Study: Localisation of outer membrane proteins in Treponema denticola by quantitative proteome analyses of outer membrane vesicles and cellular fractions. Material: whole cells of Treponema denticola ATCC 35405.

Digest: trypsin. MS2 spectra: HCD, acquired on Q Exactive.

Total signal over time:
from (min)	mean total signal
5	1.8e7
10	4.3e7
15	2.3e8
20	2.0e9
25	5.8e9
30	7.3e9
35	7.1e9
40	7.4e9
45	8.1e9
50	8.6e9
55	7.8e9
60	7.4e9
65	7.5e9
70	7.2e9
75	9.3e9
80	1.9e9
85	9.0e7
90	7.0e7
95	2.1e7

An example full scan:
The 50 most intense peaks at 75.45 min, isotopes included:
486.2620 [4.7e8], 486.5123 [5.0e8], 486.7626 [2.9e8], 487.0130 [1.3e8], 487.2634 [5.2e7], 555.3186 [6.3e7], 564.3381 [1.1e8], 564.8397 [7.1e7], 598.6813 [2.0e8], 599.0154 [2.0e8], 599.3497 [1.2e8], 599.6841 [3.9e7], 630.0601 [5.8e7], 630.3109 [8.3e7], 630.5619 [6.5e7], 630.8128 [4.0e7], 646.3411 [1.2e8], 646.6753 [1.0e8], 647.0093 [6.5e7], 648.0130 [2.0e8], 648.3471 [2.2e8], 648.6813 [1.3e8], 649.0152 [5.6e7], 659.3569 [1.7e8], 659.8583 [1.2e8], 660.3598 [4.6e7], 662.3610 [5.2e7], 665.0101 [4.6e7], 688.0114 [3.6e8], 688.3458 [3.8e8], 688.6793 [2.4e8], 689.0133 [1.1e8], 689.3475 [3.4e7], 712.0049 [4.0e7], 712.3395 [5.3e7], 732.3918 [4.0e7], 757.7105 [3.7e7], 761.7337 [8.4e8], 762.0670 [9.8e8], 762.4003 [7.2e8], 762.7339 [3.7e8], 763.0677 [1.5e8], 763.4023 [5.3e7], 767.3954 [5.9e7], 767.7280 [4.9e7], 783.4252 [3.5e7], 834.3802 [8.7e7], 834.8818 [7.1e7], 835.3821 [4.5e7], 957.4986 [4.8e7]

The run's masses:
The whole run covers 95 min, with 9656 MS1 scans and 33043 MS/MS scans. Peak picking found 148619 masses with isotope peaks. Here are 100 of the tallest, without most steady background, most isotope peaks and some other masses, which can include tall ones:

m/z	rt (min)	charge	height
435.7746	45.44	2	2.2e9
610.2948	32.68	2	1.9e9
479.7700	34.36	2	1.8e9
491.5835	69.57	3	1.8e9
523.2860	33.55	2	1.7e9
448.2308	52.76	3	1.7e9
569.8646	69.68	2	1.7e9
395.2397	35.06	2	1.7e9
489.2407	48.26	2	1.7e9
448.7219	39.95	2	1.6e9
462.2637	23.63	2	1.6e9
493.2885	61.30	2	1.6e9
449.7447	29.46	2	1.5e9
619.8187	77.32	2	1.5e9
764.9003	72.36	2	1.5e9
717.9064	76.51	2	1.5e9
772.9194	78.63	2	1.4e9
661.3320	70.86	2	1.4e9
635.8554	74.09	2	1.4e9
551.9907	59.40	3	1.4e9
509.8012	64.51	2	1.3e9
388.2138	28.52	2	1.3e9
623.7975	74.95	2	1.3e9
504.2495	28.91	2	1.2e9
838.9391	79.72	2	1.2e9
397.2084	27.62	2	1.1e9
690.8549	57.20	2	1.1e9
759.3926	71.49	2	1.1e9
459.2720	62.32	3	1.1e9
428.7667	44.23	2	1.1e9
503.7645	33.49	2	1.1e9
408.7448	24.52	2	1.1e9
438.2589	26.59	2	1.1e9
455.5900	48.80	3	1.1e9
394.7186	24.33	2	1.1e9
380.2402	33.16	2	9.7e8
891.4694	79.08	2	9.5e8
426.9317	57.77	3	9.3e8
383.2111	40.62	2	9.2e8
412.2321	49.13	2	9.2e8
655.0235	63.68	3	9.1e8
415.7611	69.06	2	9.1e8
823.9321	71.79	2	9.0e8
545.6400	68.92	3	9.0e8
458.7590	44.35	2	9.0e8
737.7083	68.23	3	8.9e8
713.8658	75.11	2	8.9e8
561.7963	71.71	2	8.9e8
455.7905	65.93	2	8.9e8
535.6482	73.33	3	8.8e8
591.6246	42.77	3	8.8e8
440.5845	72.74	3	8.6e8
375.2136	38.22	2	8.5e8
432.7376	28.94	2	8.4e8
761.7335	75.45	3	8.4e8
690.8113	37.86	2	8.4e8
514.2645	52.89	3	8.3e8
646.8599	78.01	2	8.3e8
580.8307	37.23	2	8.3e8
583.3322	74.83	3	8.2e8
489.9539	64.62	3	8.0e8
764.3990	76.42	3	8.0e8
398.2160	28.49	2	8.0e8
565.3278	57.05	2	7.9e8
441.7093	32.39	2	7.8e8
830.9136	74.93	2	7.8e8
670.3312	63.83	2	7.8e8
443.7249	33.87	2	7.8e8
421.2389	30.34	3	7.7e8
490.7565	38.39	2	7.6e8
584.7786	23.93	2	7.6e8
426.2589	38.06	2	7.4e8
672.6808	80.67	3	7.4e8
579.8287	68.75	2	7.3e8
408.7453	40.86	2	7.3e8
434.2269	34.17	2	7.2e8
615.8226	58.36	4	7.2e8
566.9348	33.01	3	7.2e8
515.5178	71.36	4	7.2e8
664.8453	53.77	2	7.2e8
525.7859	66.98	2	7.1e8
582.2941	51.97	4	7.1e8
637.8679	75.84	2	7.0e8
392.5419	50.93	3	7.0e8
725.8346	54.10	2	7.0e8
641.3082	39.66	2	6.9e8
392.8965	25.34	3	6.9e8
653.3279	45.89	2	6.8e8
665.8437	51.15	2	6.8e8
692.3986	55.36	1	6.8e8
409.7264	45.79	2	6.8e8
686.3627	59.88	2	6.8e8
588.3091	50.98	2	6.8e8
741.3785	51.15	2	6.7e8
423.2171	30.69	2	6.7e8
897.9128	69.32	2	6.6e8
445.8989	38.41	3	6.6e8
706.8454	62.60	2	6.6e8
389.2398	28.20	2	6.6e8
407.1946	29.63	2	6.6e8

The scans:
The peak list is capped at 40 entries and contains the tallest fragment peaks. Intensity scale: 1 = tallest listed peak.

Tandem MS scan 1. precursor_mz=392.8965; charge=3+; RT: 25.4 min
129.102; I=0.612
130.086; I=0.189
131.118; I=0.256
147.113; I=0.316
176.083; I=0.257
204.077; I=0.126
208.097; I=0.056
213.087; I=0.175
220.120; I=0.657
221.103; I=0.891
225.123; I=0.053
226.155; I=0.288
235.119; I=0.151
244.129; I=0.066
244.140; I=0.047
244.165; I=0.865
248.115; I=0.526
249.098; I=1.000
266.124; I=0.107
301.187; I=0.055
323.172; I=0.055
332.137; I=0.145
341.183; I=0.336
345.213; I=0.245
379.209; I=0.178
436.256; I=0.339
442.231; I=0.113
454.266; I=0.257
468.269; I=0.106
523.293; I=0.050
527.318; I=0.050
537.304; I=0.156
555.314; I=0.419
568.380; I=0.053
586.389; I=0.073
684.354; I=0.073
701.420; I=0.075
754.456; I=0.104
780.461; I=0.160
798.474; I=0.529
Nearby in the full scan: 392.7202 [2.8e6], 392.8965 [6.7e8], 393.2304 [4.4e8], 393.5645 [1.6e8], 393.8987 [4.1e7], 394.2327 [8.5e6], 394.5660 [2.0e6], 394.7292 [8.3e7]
Match: IQHPDKLTPK
Confidence in the match: 99%
Other candidates: -
Source protein: LysM domain protein (TDE_0018, Q73RR7)
Annotation:
  147.113 y1
  244.165 y2
  345.213 y3
  586.389 y5
  701.420 y6
  798.474 y7
  468.269 y8++
  379.209 b3
  129.102 y1-H2O
  130.086 y1-NH3
  226.155 y2-H2O
  568.380 y5-H2O
  780.461 y7-H2O
  523.293 y9-H2O++
  225.123 b2-NH3
  341.183 int(PDK)
  454.266 int(PDKL)
  555.314 int(PDKLT)

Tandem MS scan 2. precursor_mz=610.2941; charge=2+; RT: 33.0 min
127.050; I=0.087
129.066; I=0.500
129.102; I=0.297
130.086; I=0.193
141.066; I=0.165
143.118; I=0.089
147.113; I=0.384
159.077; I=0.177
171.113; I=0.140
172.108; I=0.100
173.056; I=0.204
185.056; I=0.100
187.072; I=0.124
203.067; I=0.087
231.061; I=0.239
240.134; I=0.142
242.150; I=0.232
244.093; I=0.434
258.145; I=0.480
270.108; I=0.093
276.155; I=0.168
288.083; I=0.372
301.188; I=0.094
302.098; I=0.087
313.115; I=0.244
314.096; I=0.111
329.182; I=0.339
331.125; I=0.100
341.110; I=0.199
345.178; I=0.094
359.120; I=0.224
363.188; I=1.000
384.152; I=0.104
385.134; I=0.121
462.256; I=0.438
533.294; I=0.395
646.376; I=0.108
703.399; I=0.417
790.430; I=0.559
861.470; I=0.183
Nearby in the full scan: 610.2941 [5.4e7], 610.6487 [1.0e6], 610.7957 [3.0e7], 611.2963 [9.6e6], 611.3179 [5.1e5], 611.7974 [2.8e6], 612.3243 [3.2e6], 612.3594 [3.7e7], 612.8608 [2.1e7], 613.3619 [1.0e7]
Match: AGDDASGLAVSEK
Confidence in the match: 99%
Other candidates: -
Source protein: Flagellin (TDE_1004, Q73NZ6)
Annotation:
  147.113 y1
  276.155 y2
  363.188 y3
  462.256 y4
  533.294 y5
  646.376 y6
  703.399 y7
  790.430 y8
  861.470 y9
  129.066 b2
  244.093 b3
  359.120 b4
  129.102 y1-H2O
  130.086 y1-NH3
  258.145 y2-H2O
  345.178 y3-H2O
  341.110 b4-H2O
  331.125 a4
  141.066 int(AS-H2O)
  143.118 int(GL-CO)
  159.077 int(AS)
  171.113 int(GL)
  173.056 int(GD)
  187.072 int(DA)
  203.067 int(DD-CO)
  231.061 int(DD)
  242.150 int(GLA)
  288.083 int(GDD)
  302.098 int(DDA)
  329.182 int(ASGL)

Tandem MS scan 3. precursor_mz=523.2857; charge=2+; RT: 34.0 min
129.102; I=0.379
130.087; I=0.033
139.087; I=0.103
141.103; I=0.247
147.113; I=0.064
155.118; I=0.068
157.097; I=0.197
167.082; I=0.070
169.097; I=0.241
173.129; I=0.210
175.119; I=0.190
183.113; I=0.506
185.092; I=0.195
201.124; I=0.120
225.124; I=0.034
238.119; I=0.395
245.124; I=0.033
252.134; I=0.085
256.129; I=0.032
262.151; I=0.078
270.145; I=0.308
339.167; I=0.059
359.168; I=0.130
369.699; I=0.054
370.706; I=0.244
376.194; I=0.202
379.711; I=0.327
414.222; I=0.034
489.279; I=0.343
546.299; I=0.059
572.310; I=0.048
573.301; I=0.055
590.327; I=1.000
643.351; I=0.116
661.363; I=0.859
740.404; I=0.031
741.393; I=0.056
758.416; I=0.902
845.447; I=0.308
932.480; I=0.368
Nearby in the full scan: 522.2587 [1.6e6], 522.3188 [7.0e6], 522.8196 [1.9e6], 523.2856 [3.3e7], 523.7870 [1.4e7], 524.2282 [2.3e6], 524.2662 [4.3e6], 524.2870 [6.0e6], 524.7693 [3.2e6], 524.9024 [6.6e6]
Match: LSSPATLNSR
Confidence in the match: 99%
Other candidates: -
Source protein: Trypsin (P00761, Sus scrofa), a common contaminant
Annotation:
  175.119 y1
  262.151 y2
  376.194 y3
  489.279 y4
  590.327 y5
  661.363 y6
  758.416 y7
  379.711 y7++
  845.447 y8
  932.480 y9
  201.124 b2
  245.124 y2-NH3
  359.168 y3-NH3
  572.310 y5-H2O
  573.301 y5-NH3
  643.351 y6-H2O
  740.404 y7-H2O
  741.393 y7-NH3
  370.706 y7-H2O++
  414.222 y8-H2O++
  183.113 b2-H2O
  270.145 b3-H2O
  173.129 a2
  141.103 int(PA-CO)
  157.097 int(SP-CO)
  167.082 int(SP-H2O)
  169.097 int(PA)
  185.092 int(SP)
  238.119 int(SPA-H2O)
  256.129 int(SPA)

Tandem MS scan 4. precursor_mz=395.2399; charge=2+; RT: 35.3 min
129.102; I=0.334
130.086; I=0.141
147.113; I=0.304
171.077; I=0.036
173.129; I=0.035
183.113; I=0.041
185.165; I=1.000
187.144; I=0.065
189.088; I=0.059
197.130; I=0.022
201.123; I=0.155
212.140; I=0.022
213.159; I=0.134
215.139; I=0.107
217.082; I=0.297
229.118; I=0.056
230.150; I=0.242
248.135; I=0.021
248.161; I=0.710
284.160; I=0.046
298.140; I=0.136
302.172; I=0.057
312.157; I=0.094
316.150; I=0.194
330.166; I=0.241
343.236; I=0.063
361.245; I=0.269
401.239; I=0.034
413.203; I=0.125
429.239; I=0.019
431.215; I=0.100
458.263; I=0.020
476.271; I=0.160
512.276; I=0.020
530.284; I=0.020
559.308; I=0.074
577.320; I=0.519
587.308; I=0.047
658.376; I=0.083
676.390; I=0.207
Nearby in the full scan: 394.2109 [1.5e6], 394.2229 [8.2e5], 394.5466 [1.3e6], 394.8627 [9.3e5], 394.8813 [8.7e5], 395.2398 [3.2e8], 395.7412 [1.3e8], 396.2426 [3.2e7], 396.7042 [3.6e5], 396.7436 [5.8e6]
Match: LVTDLTK
Confidence in the match: 50%
Other candidates: IVTDLTK, probability 50%
Annotation (best match):
  147.113 y1
  248.161 y2
  361.245 y3
  476.271 y4
  577.320 y5
  676.390 y6
  213.159 b2
  429.239 b4
  129.102 y1-H2O
  130.086 y1-NH3
  230.150 y2-H2O
  343.236 y3-H2O
  458.263 y4-H2O
  559.308 y5-H2O
  658.376 y6-H2O
  185.165 a2
  401.239 a4
  173.129 int(VT-CO)
  183.113 int(VT-H2O)
  187.144 int(LT-CO)
  189.088 int(TD-CO)
  197.130 int(LT-H2O)
  201.123 int(VT)
  215.139 int(LT)
  217.082 int(TD)
  229.118 int(DL)
  298.140 int(VTD-H2O)
  312.157 int(TDL-H2O)
  316.150 int(VTD)
  330.166 int(TDL)
  431.215 int(TDLT)

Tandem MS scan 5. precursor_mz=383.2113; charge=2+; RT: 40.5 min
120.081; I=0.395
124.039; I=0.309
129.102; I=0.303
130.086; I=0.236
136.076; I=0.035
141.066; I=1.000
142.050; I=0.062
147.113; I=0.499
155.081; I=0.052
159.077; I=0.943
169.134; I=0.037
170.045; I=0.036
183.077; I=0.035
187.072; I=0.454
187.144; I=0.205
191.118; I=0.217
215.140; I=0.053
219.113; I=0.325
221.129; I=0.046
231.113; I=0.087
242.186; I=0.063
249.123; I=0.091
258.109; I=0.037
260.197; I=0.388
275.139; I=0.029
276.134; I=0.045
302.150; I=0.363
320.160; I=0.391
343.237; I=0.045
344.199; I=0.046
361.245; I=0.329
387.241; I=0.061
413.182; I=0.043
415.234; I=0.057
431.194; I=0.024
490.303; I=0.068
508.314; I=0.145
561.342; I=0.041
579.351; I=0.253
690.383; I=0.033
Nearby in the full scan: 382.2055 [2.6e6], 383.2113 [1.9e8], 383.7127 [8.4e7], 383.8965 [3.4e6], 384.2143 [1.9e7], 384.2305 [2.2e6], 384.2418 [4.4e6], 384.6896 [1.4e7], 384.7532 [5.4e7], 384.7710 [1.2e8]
Match: GEAFTLK
Confidence in the match: 99%
Other candidates: -
Annotation:
  147.113 y1
  260.197 y2
  361.245 y3
  508.314 y4
  579.351 y5
  187.072 b2
  258.109 b3
  129.102 y1-H2O
  130.086 y1-NH3
  242.186 y2-H2O
  343.237 y3-H2O
  490.303 y4-H2O
  561.342 y5-H2O
  690.383 y6-H2O
  159.077 a2
  187.144 int(TL-CO)
  191.118 int(AF-CO)
  215.140 int(TL)
  219.113 int(AF)
  221.129 int(FT-CO)
  231.113 int(FT-H2O)
  249.123 int(FT)
  302.150 int(AFT-H2O)
  320.160 int(AFT)
  120.081 immonium F

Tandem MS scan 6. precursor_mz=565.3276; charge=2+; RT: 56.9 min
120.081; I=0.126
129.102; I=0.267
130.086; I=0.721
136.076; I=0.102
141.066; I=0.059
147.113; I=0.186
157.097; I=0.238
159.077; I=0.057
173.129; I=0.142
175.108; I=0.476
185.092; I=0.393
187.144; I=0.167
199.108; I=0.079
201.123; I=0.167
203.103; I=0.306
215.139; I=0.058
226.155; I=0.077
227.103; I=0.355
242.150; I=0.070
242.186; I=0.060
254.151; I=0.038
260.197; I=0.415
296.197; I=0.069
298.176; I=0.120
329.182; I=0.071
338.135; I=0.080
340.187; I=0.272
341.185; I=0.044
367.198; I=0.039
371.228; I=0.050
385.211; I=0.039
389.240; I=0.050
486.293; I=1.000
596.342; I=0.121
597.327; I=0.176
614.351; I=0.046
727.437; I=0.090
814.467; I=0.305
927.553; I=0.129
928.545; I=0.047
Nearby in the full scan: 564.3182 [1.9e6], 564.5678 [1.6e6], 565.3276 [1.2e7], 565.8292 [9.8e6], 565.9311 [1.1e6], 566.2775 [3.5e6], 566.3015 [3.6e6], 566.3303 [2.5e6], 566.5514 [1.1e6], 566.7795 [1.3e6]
Match: TTLSLQPELK
Confidence in the match: 99%
Other candidates: -
Source protein: Outer membrane protein beta-barrel domain-containing protein (TDE_2508, Q73JV3)
Annotation:
  147.113 y1
  260.197 y2
  389.240 y3
  486.293 y4
  614.351 y5
  727.437 y6
  814.467 y7
  927.553 y8
  203.103 b2
  129.102 y1-H2O
  130.086 y1-NH3
  242.186 y2-H2O
  371.228 y3-H2O
  596.342 y5-H2O
  597.327 y5-NH3
  185.092 b2-H2O
  298.176 b3-H2O
  385.211 b4-H2O
  175.108 a2
  173.129 int(LS-CO)
  187.144 int(TL-CO)
  199.108 int(PE-CO)
  201.123 int(LS)
  215.139 int(TL)
  227.103 int(PE)
  242.150 int(LQ)
  329.182 int(SLQ)
  340.187 int(PEL)

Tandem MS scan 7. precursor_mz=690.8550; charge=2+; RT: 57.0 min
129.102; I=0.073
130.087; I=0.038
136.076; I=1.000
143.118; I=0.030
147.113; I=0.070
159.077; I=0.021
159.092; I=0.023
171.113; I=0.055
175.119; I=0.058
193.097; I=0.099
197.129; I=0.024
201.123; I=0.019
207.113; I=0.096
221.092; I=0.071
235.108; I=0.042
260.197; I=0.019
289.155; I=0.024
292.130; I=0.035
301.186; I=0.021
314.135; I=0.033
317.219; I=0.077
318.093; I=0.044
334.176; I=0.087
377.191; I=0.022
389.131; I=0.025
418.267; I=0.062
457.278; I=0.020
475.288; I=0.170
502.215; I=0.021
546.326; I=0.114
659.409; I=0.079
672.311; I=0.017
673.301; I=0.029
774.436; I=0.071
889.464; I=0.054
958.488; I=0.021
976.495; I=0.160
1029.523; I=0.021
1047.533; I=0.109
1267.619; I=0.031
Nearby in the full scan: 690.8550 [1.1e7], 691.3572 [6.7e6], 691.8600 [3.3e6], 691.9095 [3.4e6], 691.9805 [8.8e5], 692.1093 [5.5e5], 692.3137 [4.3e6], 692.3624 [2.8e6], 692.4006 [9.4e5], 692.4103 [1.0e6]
Match: LGYASDDLAGTGLK
Confidence in the match: 99%
Other candidates: -
Source protein: Major outer sheath protein (TDE_0405, F7IWF6)
Annotation:
  147.113 y1
  260.197 y2
  317.219 y3
  418.267 y4
  475.288 y5
  546.326 y6
  659.409 y7
  774.436 y8
  889.464 y9
  976.495 y10
  1047.533 y11
  1267.619 y13
  171.113 b2
  334.176 b3
  129.102 y1-H2O
  130.087 y1-NH3
  457.278 y5-H2O
  958.488 y10-H2O
  1029.523 y11-H2O
  143.118 a2
  159.077 int(AS)
  193.097 int(GY-CO)
  207.113 int(YA-CO)
  221.092 int(GY)
  235.108 int(YA)
  292.130 int(GYA)
  318.093 int(SDD)
  389.131 int(ASDD)
  136.076 immonium Y

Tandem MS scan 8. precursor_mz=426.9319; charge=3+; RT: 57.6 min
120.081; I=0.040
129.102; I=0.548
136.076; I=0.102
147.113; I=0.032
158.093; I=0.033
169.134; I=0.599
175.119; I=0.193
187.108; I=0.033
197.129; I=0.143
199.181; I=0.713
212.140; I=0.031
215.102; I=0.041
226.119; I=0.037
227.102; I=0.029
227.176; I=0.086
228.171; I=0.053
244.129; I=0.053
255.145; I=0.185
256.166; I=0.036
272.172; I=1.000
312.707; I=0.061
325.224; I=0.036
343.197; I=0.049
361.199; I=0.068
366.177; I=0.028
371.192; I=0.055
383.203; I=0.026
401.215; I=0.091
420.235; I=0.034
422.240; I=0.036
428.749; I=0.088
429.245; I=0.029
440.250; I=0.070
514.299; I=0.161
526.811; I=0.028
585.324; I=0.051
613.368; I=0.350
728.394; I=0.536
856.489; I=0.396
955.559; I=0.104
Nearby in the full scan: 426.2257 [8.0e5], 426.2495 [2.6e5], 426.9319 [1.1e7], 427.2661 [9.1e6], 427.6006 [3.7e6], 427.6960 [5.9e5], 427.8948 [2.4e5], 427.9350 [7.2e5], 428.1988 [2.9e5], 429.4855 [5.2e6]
Match: IIPVKDVLEPR
Confidence in the match: 99%
Other candidates: -
Source protein: Glycine reductase complex proprotein GrdE2 (grdE-2, Q73KU7)
Annotation:
  175.119 y1
  272.172 y2
  401.215 y3
  514.299 y4
  613.368 y5
  728.394 y6
  856.489 y7
  428.749 y7++
  955.559 y8
  526.811 y9++
  227.176 b2
  158.093 y1-NH3
  255.145 y2-NH3
  383.203 y3-H2O
  420.235 y7-NH3++
  199.181 a2
  169.134 int(PV-CO)
  187.108 int(DV-CO)
  197.129 int(PV)
  215.102 int(DV)
  227.102 int(EP)
  228.171 int(VK)
  244.129 int(KD)
  325.224 int(PVK)
  343.197 int(VKD)
  440.250 int(PVKD)

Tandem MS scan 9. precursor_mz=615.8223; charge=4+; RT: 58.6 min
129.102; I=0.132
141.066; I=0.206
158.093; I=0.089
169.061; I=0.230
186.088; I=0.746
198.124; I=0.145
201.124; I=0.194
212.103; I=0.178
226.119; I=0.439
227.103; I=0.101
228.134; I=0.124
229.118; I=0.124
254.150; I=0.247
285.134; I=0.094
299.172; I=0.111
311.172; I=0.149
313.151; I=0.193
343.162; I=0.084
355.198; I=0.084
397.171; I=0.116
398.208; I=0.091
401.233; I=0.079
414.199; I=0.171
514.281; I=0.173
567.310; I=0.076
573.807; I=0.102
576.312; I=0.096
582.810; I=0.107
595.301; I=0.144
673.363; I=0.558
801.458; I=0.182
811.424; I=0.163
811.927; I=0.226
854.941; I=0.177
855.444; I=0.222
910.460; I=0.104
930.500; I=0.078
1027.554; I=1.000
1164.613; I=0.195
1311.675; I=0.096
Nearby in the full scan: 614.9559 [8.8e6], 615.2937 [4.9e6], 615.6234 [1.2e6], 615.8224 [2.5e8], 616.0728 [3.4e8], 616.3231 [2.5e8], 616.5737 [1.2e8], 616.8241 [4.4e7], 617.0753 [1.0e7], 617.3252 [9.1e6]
Match: ANLDLPQSPNVFHPEKPSAVGSR
Confidence in the match: 99%
Other candidates: -
Source protein: Cytoplasmic filament protein A (cfpA, Q73PF7)
Annotation:
  576.312 y6
  673.363 y7
  801.458 y8
  401.233 y8++
  930.500 y9
  1027.554 y10
  514.281 y10++
  1164.613 y11
  582.810 y11++
  1311.675 y12
  811.424 y15++
  854.941 y16++
  186.088 b2
  299.172 b3
  414.199 b4
  573.807 y11-H2O++
  910.460 y17-NH3++
  169.061 b2-NH3
  397.171 b4-NH3
  158.093 a2
  198.124 int(PQ-CO)
  201.124 int(LD-CO)
  212.103 int(PN)
  226.119 int(PQ)
  227.103 int(PE)
  228.134 int(NL)
  229.118 int(LD)
  285.134 int(FH)
  311.172 int(PNV)
  313.151 int(PQS)
  343.162 int(NLD)
  355.198 int(PEK)
  595.301 int(PNVFH)
  811.927 y15++ iso1
  855.444 y16++ iso1

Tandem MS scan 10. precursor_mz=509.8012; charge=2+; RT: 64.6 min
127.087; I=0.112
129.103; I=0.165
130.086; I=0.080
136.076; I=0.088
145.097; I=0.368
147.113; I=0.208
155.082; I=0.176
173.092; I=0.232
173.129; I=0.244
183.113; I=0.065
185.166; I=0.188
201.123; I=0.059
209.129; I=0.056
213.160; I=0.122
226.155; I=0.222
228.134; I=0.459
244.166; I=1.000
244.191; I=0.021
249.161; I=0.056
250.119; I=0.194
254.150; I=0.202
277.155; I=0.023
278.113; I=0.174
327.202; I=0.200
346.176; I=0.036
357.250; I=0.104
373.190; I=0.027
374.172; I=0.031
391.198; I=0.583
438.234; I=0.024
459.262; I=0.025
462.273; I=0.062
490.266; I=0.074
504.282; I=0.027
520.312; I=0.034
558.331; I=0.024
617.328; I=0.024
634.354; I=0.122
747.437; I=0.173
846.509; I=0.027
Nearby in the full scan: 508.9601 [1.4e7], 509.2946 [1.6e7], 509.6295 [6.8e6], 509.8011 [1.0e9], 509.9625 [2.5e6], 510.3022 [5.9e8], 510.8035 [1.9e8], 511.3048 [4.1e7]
Match: ATVLNYLPK
Confidence in the match: 99%
Other candidates: -
Annotation:
  147.113 y1
  244.166 y2
  357.250 y3
  520.312 y4
  634.354 y5
  747.437 y6
  846.509 y7
  173.092 b2
  129.103 y1-H2O
  130.086 y1-NH3
  226.155 y2-H2O
  617.328 y5-NH3
  155.082 b2-H2O
  254.150 b3-H2O
  145.097 a2
  173.129 int(TV-CO)
  183.113 int(TV-H2O)
  185.166 int(VL-CO)
  201.123 int(TV)
  213.160 int(VL)
  228.134 int(LN)
  249.161 int(YL-CO)
  250.119 int(NY-CO)
  277.155 int(YL)
  278.113 int(NY)
  327.202 int(VLN)
  391.198 int(LNY)
  490.266 int(VLNY)
  504.282 int(LNYL)
  136.076 immonium Y

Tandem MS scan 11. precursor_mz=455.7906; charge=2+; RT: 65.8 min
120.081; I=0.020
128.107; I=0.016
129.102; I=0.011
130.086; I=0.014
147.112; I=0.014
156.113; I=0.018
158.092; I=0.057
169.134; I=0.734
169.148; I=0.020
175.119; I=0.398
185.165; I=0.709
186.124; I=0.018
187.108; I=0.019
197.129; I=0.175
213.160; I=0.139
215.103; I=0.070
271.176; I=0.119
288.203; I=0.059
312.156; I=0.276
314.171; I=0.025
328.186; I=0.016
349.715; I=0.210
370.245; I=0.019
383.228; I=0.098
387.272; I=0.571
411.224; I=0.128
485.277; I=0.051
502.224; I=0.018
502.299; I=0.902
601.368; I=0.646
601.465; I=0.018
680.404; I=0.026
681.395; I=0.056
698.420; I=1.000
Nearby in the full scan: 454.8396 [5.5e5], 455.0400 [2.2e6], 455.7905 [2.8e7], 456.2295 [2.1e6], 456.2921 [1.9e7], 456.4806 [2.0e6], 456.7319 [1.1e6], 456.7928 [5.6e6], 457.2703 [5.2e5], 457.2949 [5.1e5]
Match: VLPVDVLR
Confidence in the match: 99%
Other candidates: -
Source protein: Glycine reductase complex selenoprotein GrdB2 (grdB-2, Q73KU8)
Annotation:
  175.119 y1
  288.203 y2
  387.272 y3
  502.299 y4
  601.368 y5
  698.420 y6
  349.715 y6++
  213.160 b2
  158.092 y1-NH3
  271.176 y2-NH3
  370.245 y3-NH3
  485.277 y4-NH3
  680.404 y6-H2O
  681.395 y6-NH3
  185.165 a2
  169.134 int(PV-CO)
  187.108 int(VD-CO)
  197.129 int(PV)
  215.103 int(VD)
  312.156 int(PVD)
  314.171 int(VDV)
  328.186 int(DVL)
  411.224 int(PVDV)

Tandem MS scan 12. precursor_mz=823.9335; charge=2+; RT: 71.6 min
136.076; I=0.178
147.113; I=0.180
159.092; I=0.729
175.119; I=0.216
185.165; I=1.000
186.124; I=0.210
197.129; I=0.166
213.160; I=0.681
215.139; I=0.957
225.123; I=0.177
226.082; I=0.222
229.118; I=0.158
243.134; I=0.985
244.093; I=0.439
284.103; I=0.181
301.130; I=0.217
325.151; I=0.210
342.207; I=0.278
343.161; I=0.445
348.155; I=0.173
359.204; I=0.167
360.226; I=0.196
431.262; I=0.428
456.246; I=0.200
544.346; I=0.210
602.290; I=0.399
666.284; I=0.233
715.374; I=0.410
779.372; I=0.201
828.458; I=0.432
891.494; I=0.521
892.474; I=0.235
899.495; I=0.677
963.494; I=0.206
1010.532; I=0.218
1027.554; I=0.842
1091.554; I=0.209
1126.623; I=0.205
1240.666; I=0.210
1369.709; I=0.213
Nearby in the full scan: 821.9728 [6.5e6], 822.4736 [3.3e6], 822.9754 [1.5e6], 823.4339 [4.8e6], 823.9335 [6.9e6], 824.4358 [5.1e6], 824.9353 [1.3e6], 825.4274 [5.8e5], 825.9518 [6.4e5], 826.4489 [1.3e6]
Match: ELVWNNPSYIANVK
Confidence in the match: 99%
Other candidates: -
Source protein: Flagellar filament outer layer protein (flaA, Q73M00)
Annotation:
  147.113 y1
  360.226 y3
  431.262 y4
  544.346 y5
  891.494 y8
  243.134 b2
  342.207 b3
  225.123 b2-H2O
  215.139 a2
  348.155 int(PSY)
  136.076 immonium Y
  159.092 immonium W

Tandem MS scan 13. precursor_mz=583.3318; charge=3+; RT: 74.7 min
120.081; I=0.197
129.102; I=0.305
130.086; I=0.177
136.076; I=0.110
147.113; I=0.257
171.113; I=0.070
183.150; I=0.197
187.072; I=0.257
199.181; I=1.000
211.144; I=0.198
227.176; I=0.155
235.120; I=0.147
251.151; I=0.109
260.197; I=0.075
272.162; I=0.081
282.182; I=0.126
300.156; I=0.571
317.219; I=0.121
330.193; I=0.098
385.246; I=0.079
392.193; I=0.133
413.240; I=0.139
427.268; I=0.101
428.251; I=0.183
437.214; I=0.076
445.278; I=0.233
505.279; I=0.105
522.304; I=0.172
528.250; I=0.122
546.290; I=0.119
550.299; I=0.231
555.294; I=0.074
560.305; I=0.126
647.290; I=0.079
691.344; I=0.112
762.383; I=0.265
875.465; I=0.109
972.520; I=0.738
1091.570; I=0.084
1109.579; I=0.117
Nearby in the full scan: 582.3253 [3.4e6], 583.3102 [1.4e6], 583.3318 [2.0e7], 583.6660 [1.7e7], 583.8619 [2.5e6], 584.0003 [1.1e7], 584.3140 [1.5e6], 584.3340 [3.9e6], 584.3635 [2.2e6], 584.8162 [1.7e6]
Match: IIGELIHPIAMDQGLK
Confidence in the match: 99%
Other candidates: -
Source protein: Elongation factor Tu (tuf, Q73PN3)
Annotation:
  147.113 y1
  260.197 y2
  317.219 y3
  445.278 y4
  560.305 y5
  691.344 y6
  762.383 y7
  875.465 y8
  972.520 y9
  1109.579 y10
  555.294 y10++
  227.176 b2
  413.240 b4
  129.102 y1-H2O
  130.086 y1-NH3
  427.268 y4-H2O
  428.251 y4-NH3
  1091.570 y10-H2O
  546.290 y10-H2O++
  199.181 a2
  385.246 a4
  171.113 int(IG)
  183.150 int(PI-CO)
  187.072 int(GE)
  211.144 int(PI)
  235.120 int(HP)
  251.151 int(IH)
  282.182 int(PIA)
  300.156 int(IGE)
  528.250 int(PIAMD)

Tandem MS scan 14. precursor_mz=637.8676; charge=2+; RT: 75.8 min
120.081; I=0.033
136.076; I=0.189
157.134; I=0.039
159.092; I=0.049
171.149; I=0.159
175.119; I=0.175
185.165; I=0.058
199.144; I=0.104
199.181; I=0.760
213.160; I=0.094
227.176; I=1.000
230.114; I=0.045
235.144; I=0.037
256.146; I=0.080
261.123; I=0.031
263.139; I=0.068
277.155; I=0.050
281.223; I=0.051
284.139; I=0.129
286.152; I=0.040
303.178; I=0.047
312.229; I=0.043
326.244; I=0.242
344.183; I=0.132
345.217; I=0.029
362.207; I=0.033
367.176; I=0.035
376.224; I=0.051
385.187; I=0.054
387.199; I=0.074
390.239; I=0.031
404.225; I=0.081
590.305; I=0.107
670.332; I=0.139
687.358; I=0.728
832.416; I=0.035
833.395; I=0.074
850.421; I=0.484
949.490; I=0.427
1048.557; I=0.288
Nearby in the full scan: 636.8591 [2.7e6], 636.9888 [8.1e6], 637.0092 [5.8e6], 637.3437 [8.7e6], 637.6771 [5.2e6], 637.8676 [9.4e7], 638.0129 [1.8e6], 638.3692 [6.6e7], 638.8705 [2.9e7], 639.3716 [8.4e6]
Match: LLVVYPWTQR
Confidence in the match: 99%
Other candidates: -
Annotation:
  175.119 y1
  303.178 y2
  404.225 y3
  590.305 y4
  687.358 y5
  344.183 y5++
  850.421 y6
  949.490 y7
  1048.557 y8
  227.176 b2
  326.244 b3
  286.152 y2-NH3
  387.199 y3-NH3
  670.332 y5-NH3
  832.416 y6-H2O
  833.395 y6-NH3
  199.181 a2
  171.149 int(VV-CO)
  185.165 int(LV-CO)
  199.144 int(VV)
  213.160 int(LV)
  230.114 int(TQ)
  235.144 int(VY-CO)
  256.146 int(PW-CO)
  261.123 int(YP)
  263.139 int(VY)
  284.139 int(PW)
  312.229 int(LVV)
  362.207 int(VVY)
  367.176 int(PWT-H2O)
  385.187 int(PWT)
  136.076 immonium Y
  159.092 immonium W

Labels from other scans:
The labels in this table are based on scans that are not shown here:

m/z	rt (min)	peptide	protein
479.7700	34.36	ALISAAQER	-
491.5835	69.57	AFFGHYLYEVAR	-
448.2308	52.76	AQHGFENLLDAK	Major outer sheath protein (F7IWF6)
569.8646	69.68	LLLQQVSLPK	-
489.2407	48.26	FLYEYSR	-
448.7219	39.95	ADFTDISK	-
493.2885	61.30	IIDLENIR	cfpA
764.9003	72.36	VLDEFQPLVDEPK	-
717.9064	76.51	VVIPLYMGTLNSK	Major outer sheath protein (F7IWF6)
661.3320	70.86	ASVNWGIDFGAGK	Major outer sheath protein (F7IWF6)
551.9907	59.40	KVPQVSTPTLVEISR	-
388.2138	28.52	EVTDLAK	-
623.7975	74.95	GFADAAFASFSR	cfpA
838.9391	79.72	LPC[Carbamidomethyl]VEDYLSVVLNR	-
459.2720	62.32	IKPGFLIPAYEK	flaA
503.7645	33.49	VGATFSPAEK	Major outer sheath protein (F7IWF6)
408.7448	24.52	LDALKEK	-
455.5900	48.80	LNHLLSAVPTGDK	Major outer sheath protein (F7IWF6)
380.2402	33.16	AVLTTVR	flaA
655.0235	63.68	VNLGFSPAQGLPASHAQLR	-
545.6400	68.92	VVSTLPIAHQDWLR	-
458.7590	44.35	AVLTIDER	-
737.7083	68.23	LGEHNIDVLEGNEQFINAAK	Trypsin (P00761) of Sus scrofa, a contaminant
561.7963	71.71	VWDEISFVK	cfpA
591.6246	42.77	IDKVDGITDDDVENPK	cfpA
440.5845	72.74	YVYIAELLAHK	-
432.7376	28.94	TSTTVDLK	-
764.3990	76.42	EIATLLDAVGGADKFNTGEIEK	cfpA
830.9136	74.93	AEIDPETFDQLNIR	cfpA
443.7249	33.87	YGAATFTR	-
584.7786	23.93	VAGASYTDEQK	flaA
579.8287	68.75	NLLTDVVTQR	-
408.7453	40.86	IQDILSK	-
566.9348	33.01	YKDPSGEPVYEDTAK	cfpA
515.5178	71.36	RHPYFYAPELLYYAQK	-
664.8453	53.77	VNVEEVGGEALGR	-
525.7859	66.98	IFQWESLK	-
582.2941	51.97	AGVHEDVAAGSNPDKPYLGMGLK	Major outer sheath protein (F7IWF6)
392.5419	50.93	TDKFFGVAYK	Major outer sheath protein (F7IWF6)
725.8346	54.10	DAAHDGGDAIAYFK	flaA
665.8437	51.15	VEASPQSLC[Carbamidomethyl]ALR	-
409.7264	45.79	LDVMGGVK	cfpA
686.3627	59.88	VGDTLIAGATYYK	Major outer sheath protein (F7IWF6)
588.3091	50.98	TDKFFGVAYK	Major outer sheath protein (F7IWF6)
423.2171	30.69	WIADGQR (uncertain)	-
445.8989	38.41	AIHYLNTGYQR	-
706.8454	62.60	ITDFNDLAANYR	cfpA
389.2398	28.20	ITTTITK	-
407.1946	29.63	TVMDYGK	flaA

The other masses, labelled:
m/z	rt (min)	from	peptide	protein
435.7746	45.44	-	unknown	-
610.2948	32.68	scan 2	AGDDASGLAVSEK	Flagellin (Q73NZ6)
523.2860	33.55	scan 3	LSSPATLNSR	Trypsin (P00761) of Sus scrofa, a contaminant
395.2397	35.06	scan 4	LVTDLTK (I or L uncertain)	-
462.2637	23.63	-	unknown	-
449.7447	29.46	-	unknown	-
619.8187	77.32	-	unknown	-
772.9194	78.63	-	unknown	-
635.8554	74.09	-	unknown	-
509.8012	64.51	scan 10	ATVLNYLPK	-
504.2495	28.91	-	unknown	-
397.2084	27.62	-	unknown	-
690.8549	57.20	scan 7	LGYASDDLAGTGLK	Major outer sheath protein (F7IWF6)
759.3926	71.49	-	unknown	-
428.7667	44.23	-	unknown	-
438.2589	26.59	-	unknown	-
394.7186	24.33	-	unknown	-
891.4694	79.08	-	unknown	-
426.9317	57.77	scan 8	IIPVKDVLEPR	grdE-2
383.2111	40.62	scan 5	GEAFTLK	-
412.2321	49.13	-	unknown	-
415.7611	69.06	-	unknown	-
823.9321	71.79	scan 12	ELVWNNPSYIANVK	flaA
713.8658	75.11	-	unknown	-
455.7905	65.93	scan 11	VLPVDVLR	grdB-2
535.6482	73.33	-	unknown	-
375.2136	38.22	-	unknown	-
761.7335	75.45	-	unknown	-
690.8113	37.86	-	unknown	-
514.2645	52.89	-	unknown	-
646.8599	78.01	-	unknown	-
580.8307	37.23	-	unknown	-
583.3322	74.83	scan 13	IIGELIHPIAMDQGLK	tuf
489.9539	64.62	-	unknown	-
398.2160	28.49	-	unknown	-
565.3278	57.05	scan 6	TTLSLQPELK	Outer membrane protein beta-barrel domain-containing protein (Q73JV3)
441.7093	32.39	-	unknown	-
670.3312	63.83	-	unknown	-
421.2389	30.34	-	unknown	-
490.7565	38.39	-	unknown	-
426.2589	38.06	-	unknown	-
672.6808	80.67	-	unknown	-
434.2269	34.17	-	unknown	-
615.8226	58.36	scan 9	ANLDLPQSPNVFHPEKPSAVGSR	cfpA
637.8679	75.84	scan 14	LLVVYPWTQR	-
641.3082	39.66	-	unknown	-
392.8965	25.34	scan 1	IQHPDKLTPK	LysM domain protein (Q73RR7)
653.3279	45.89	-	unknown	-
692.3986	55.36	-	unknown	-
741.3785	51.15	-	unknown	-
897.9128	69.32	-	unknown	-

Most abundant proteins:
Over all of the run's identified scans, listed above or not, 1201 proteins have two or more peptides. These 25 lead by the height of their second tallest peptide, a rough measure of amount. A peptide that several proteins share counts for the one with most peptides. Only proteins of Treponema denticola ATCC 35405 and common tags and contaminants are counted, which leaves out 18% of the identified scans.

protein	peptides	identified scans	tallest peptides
Trypsin (P00761, Sus scrofa), a common contaminant	8	21	2.6e9 1.7e9 8.9e8
Major outer sheath protein (TDE_0405, F7IWF6)	61	176	1.7e9 1.5e9 1.4e9
Cytoplasmic filament protein A (cfpA, Q73PF7)	87	226	1.6e9 1.3e9 8.9e8
Flagellar filament outer layer protein (flaA, Q73M00)	34	111	1.1e9 9.7e8 9.0e8
Glycine reductase complex selenoprotein GrdB2 (grdB-2, Q73KU8)	40	80	8.9e8 6.5e8 6.1e8
Outer membrane protein beta-barrel domain-containing protein (TDE_2508, Q73JV3)	26	53	7.9e8 6.5e8 6.0e8
Flagellin (TDE_1004, Q73NZ6)	23	61	1.9e9 6.0e8 5.8e8
LysM domain protein (TDE_0018, Q73RR7)	13	43	6.9e8 6.0e8 5.1e8
Elongation factor Tu (tuf, Q73PN3)	41	104	8.2e8 5.9e8 5.7e8
Pyruvate ferredoxin/flavodoxin oxidoreductase family protein (TDE_0665, Q73PY0)	89	198	5.9e8 5.7e8 4.9e8
Flagellin (TDE_1477, Q73MN1)	12	41	6.3e8 5.3e8 3.4e8
aminomethyltransferase (gcvT, Q73M82)	25	41	5.6e8 5.0e8 4.2e8
Ornithine carbamoyltransferase, catabolic (arcB, Q73P70)	19	53	4.8e8 4.7e8 4.3e8
Outer membrane protein beta-barrel domain-containing protein (TDE_1717, Q73LZ5)	13	19	5.1e8 4.7e8 4.5e8
Peptide ABC transporter, peptide-binding protein OppA (oppA, Q73NT1)	51	95	5.2e8 4.4e8 4.2e8
Glycine reductase complex proprotein GrdE2 (grdE-2, Q73KU7)	22	43	9.3e8 4.4e8 4.2e8
Flagellar filament outer layer protein FlaA, putative (TDE_1409, Q73MU8)	19	38	4.9e8 4.3e8 3.4e8
Oligopeptide/dipeptide ABC transporter, periplasmic peptide-binding protein, putative (TDE_0985, Q73P15)	60	120	5.2e8 4.2e8 4.1e8
Endoribonuclease L-PSP, putative (TDE_2069, Q73KZ8)	7	12	4.3e8 4.1e8 8.6e7
Uncharacterized protein (TDE_1237, Q73NB8)	5	13	6.3e8 4.0e8 5.0e7
Flagellar filament outer layer protein FlaA, putative (TDE_1408, Q73MU9)	13	36	4.6e8 3.6e8 2.6e8
Conserved domain protein (TDE_1664, Q73M46)	18	35	4.5e8 3.6e8 3.3e8
Outer membrane protein beta-barrel domain-containing protein (TDE_2673, Q73JA2)	14	25	4.3e8 3.6e8 2.5e8
Outer membrane hemin-binding protein A (TDE_2056, Q73L10)	30	74	5.5e8 3.3e8 2.9e8
Lipoprotein, putative (TDE_1072, Q73NT0)	58	88	3.1e8 3.1e8 3.0e8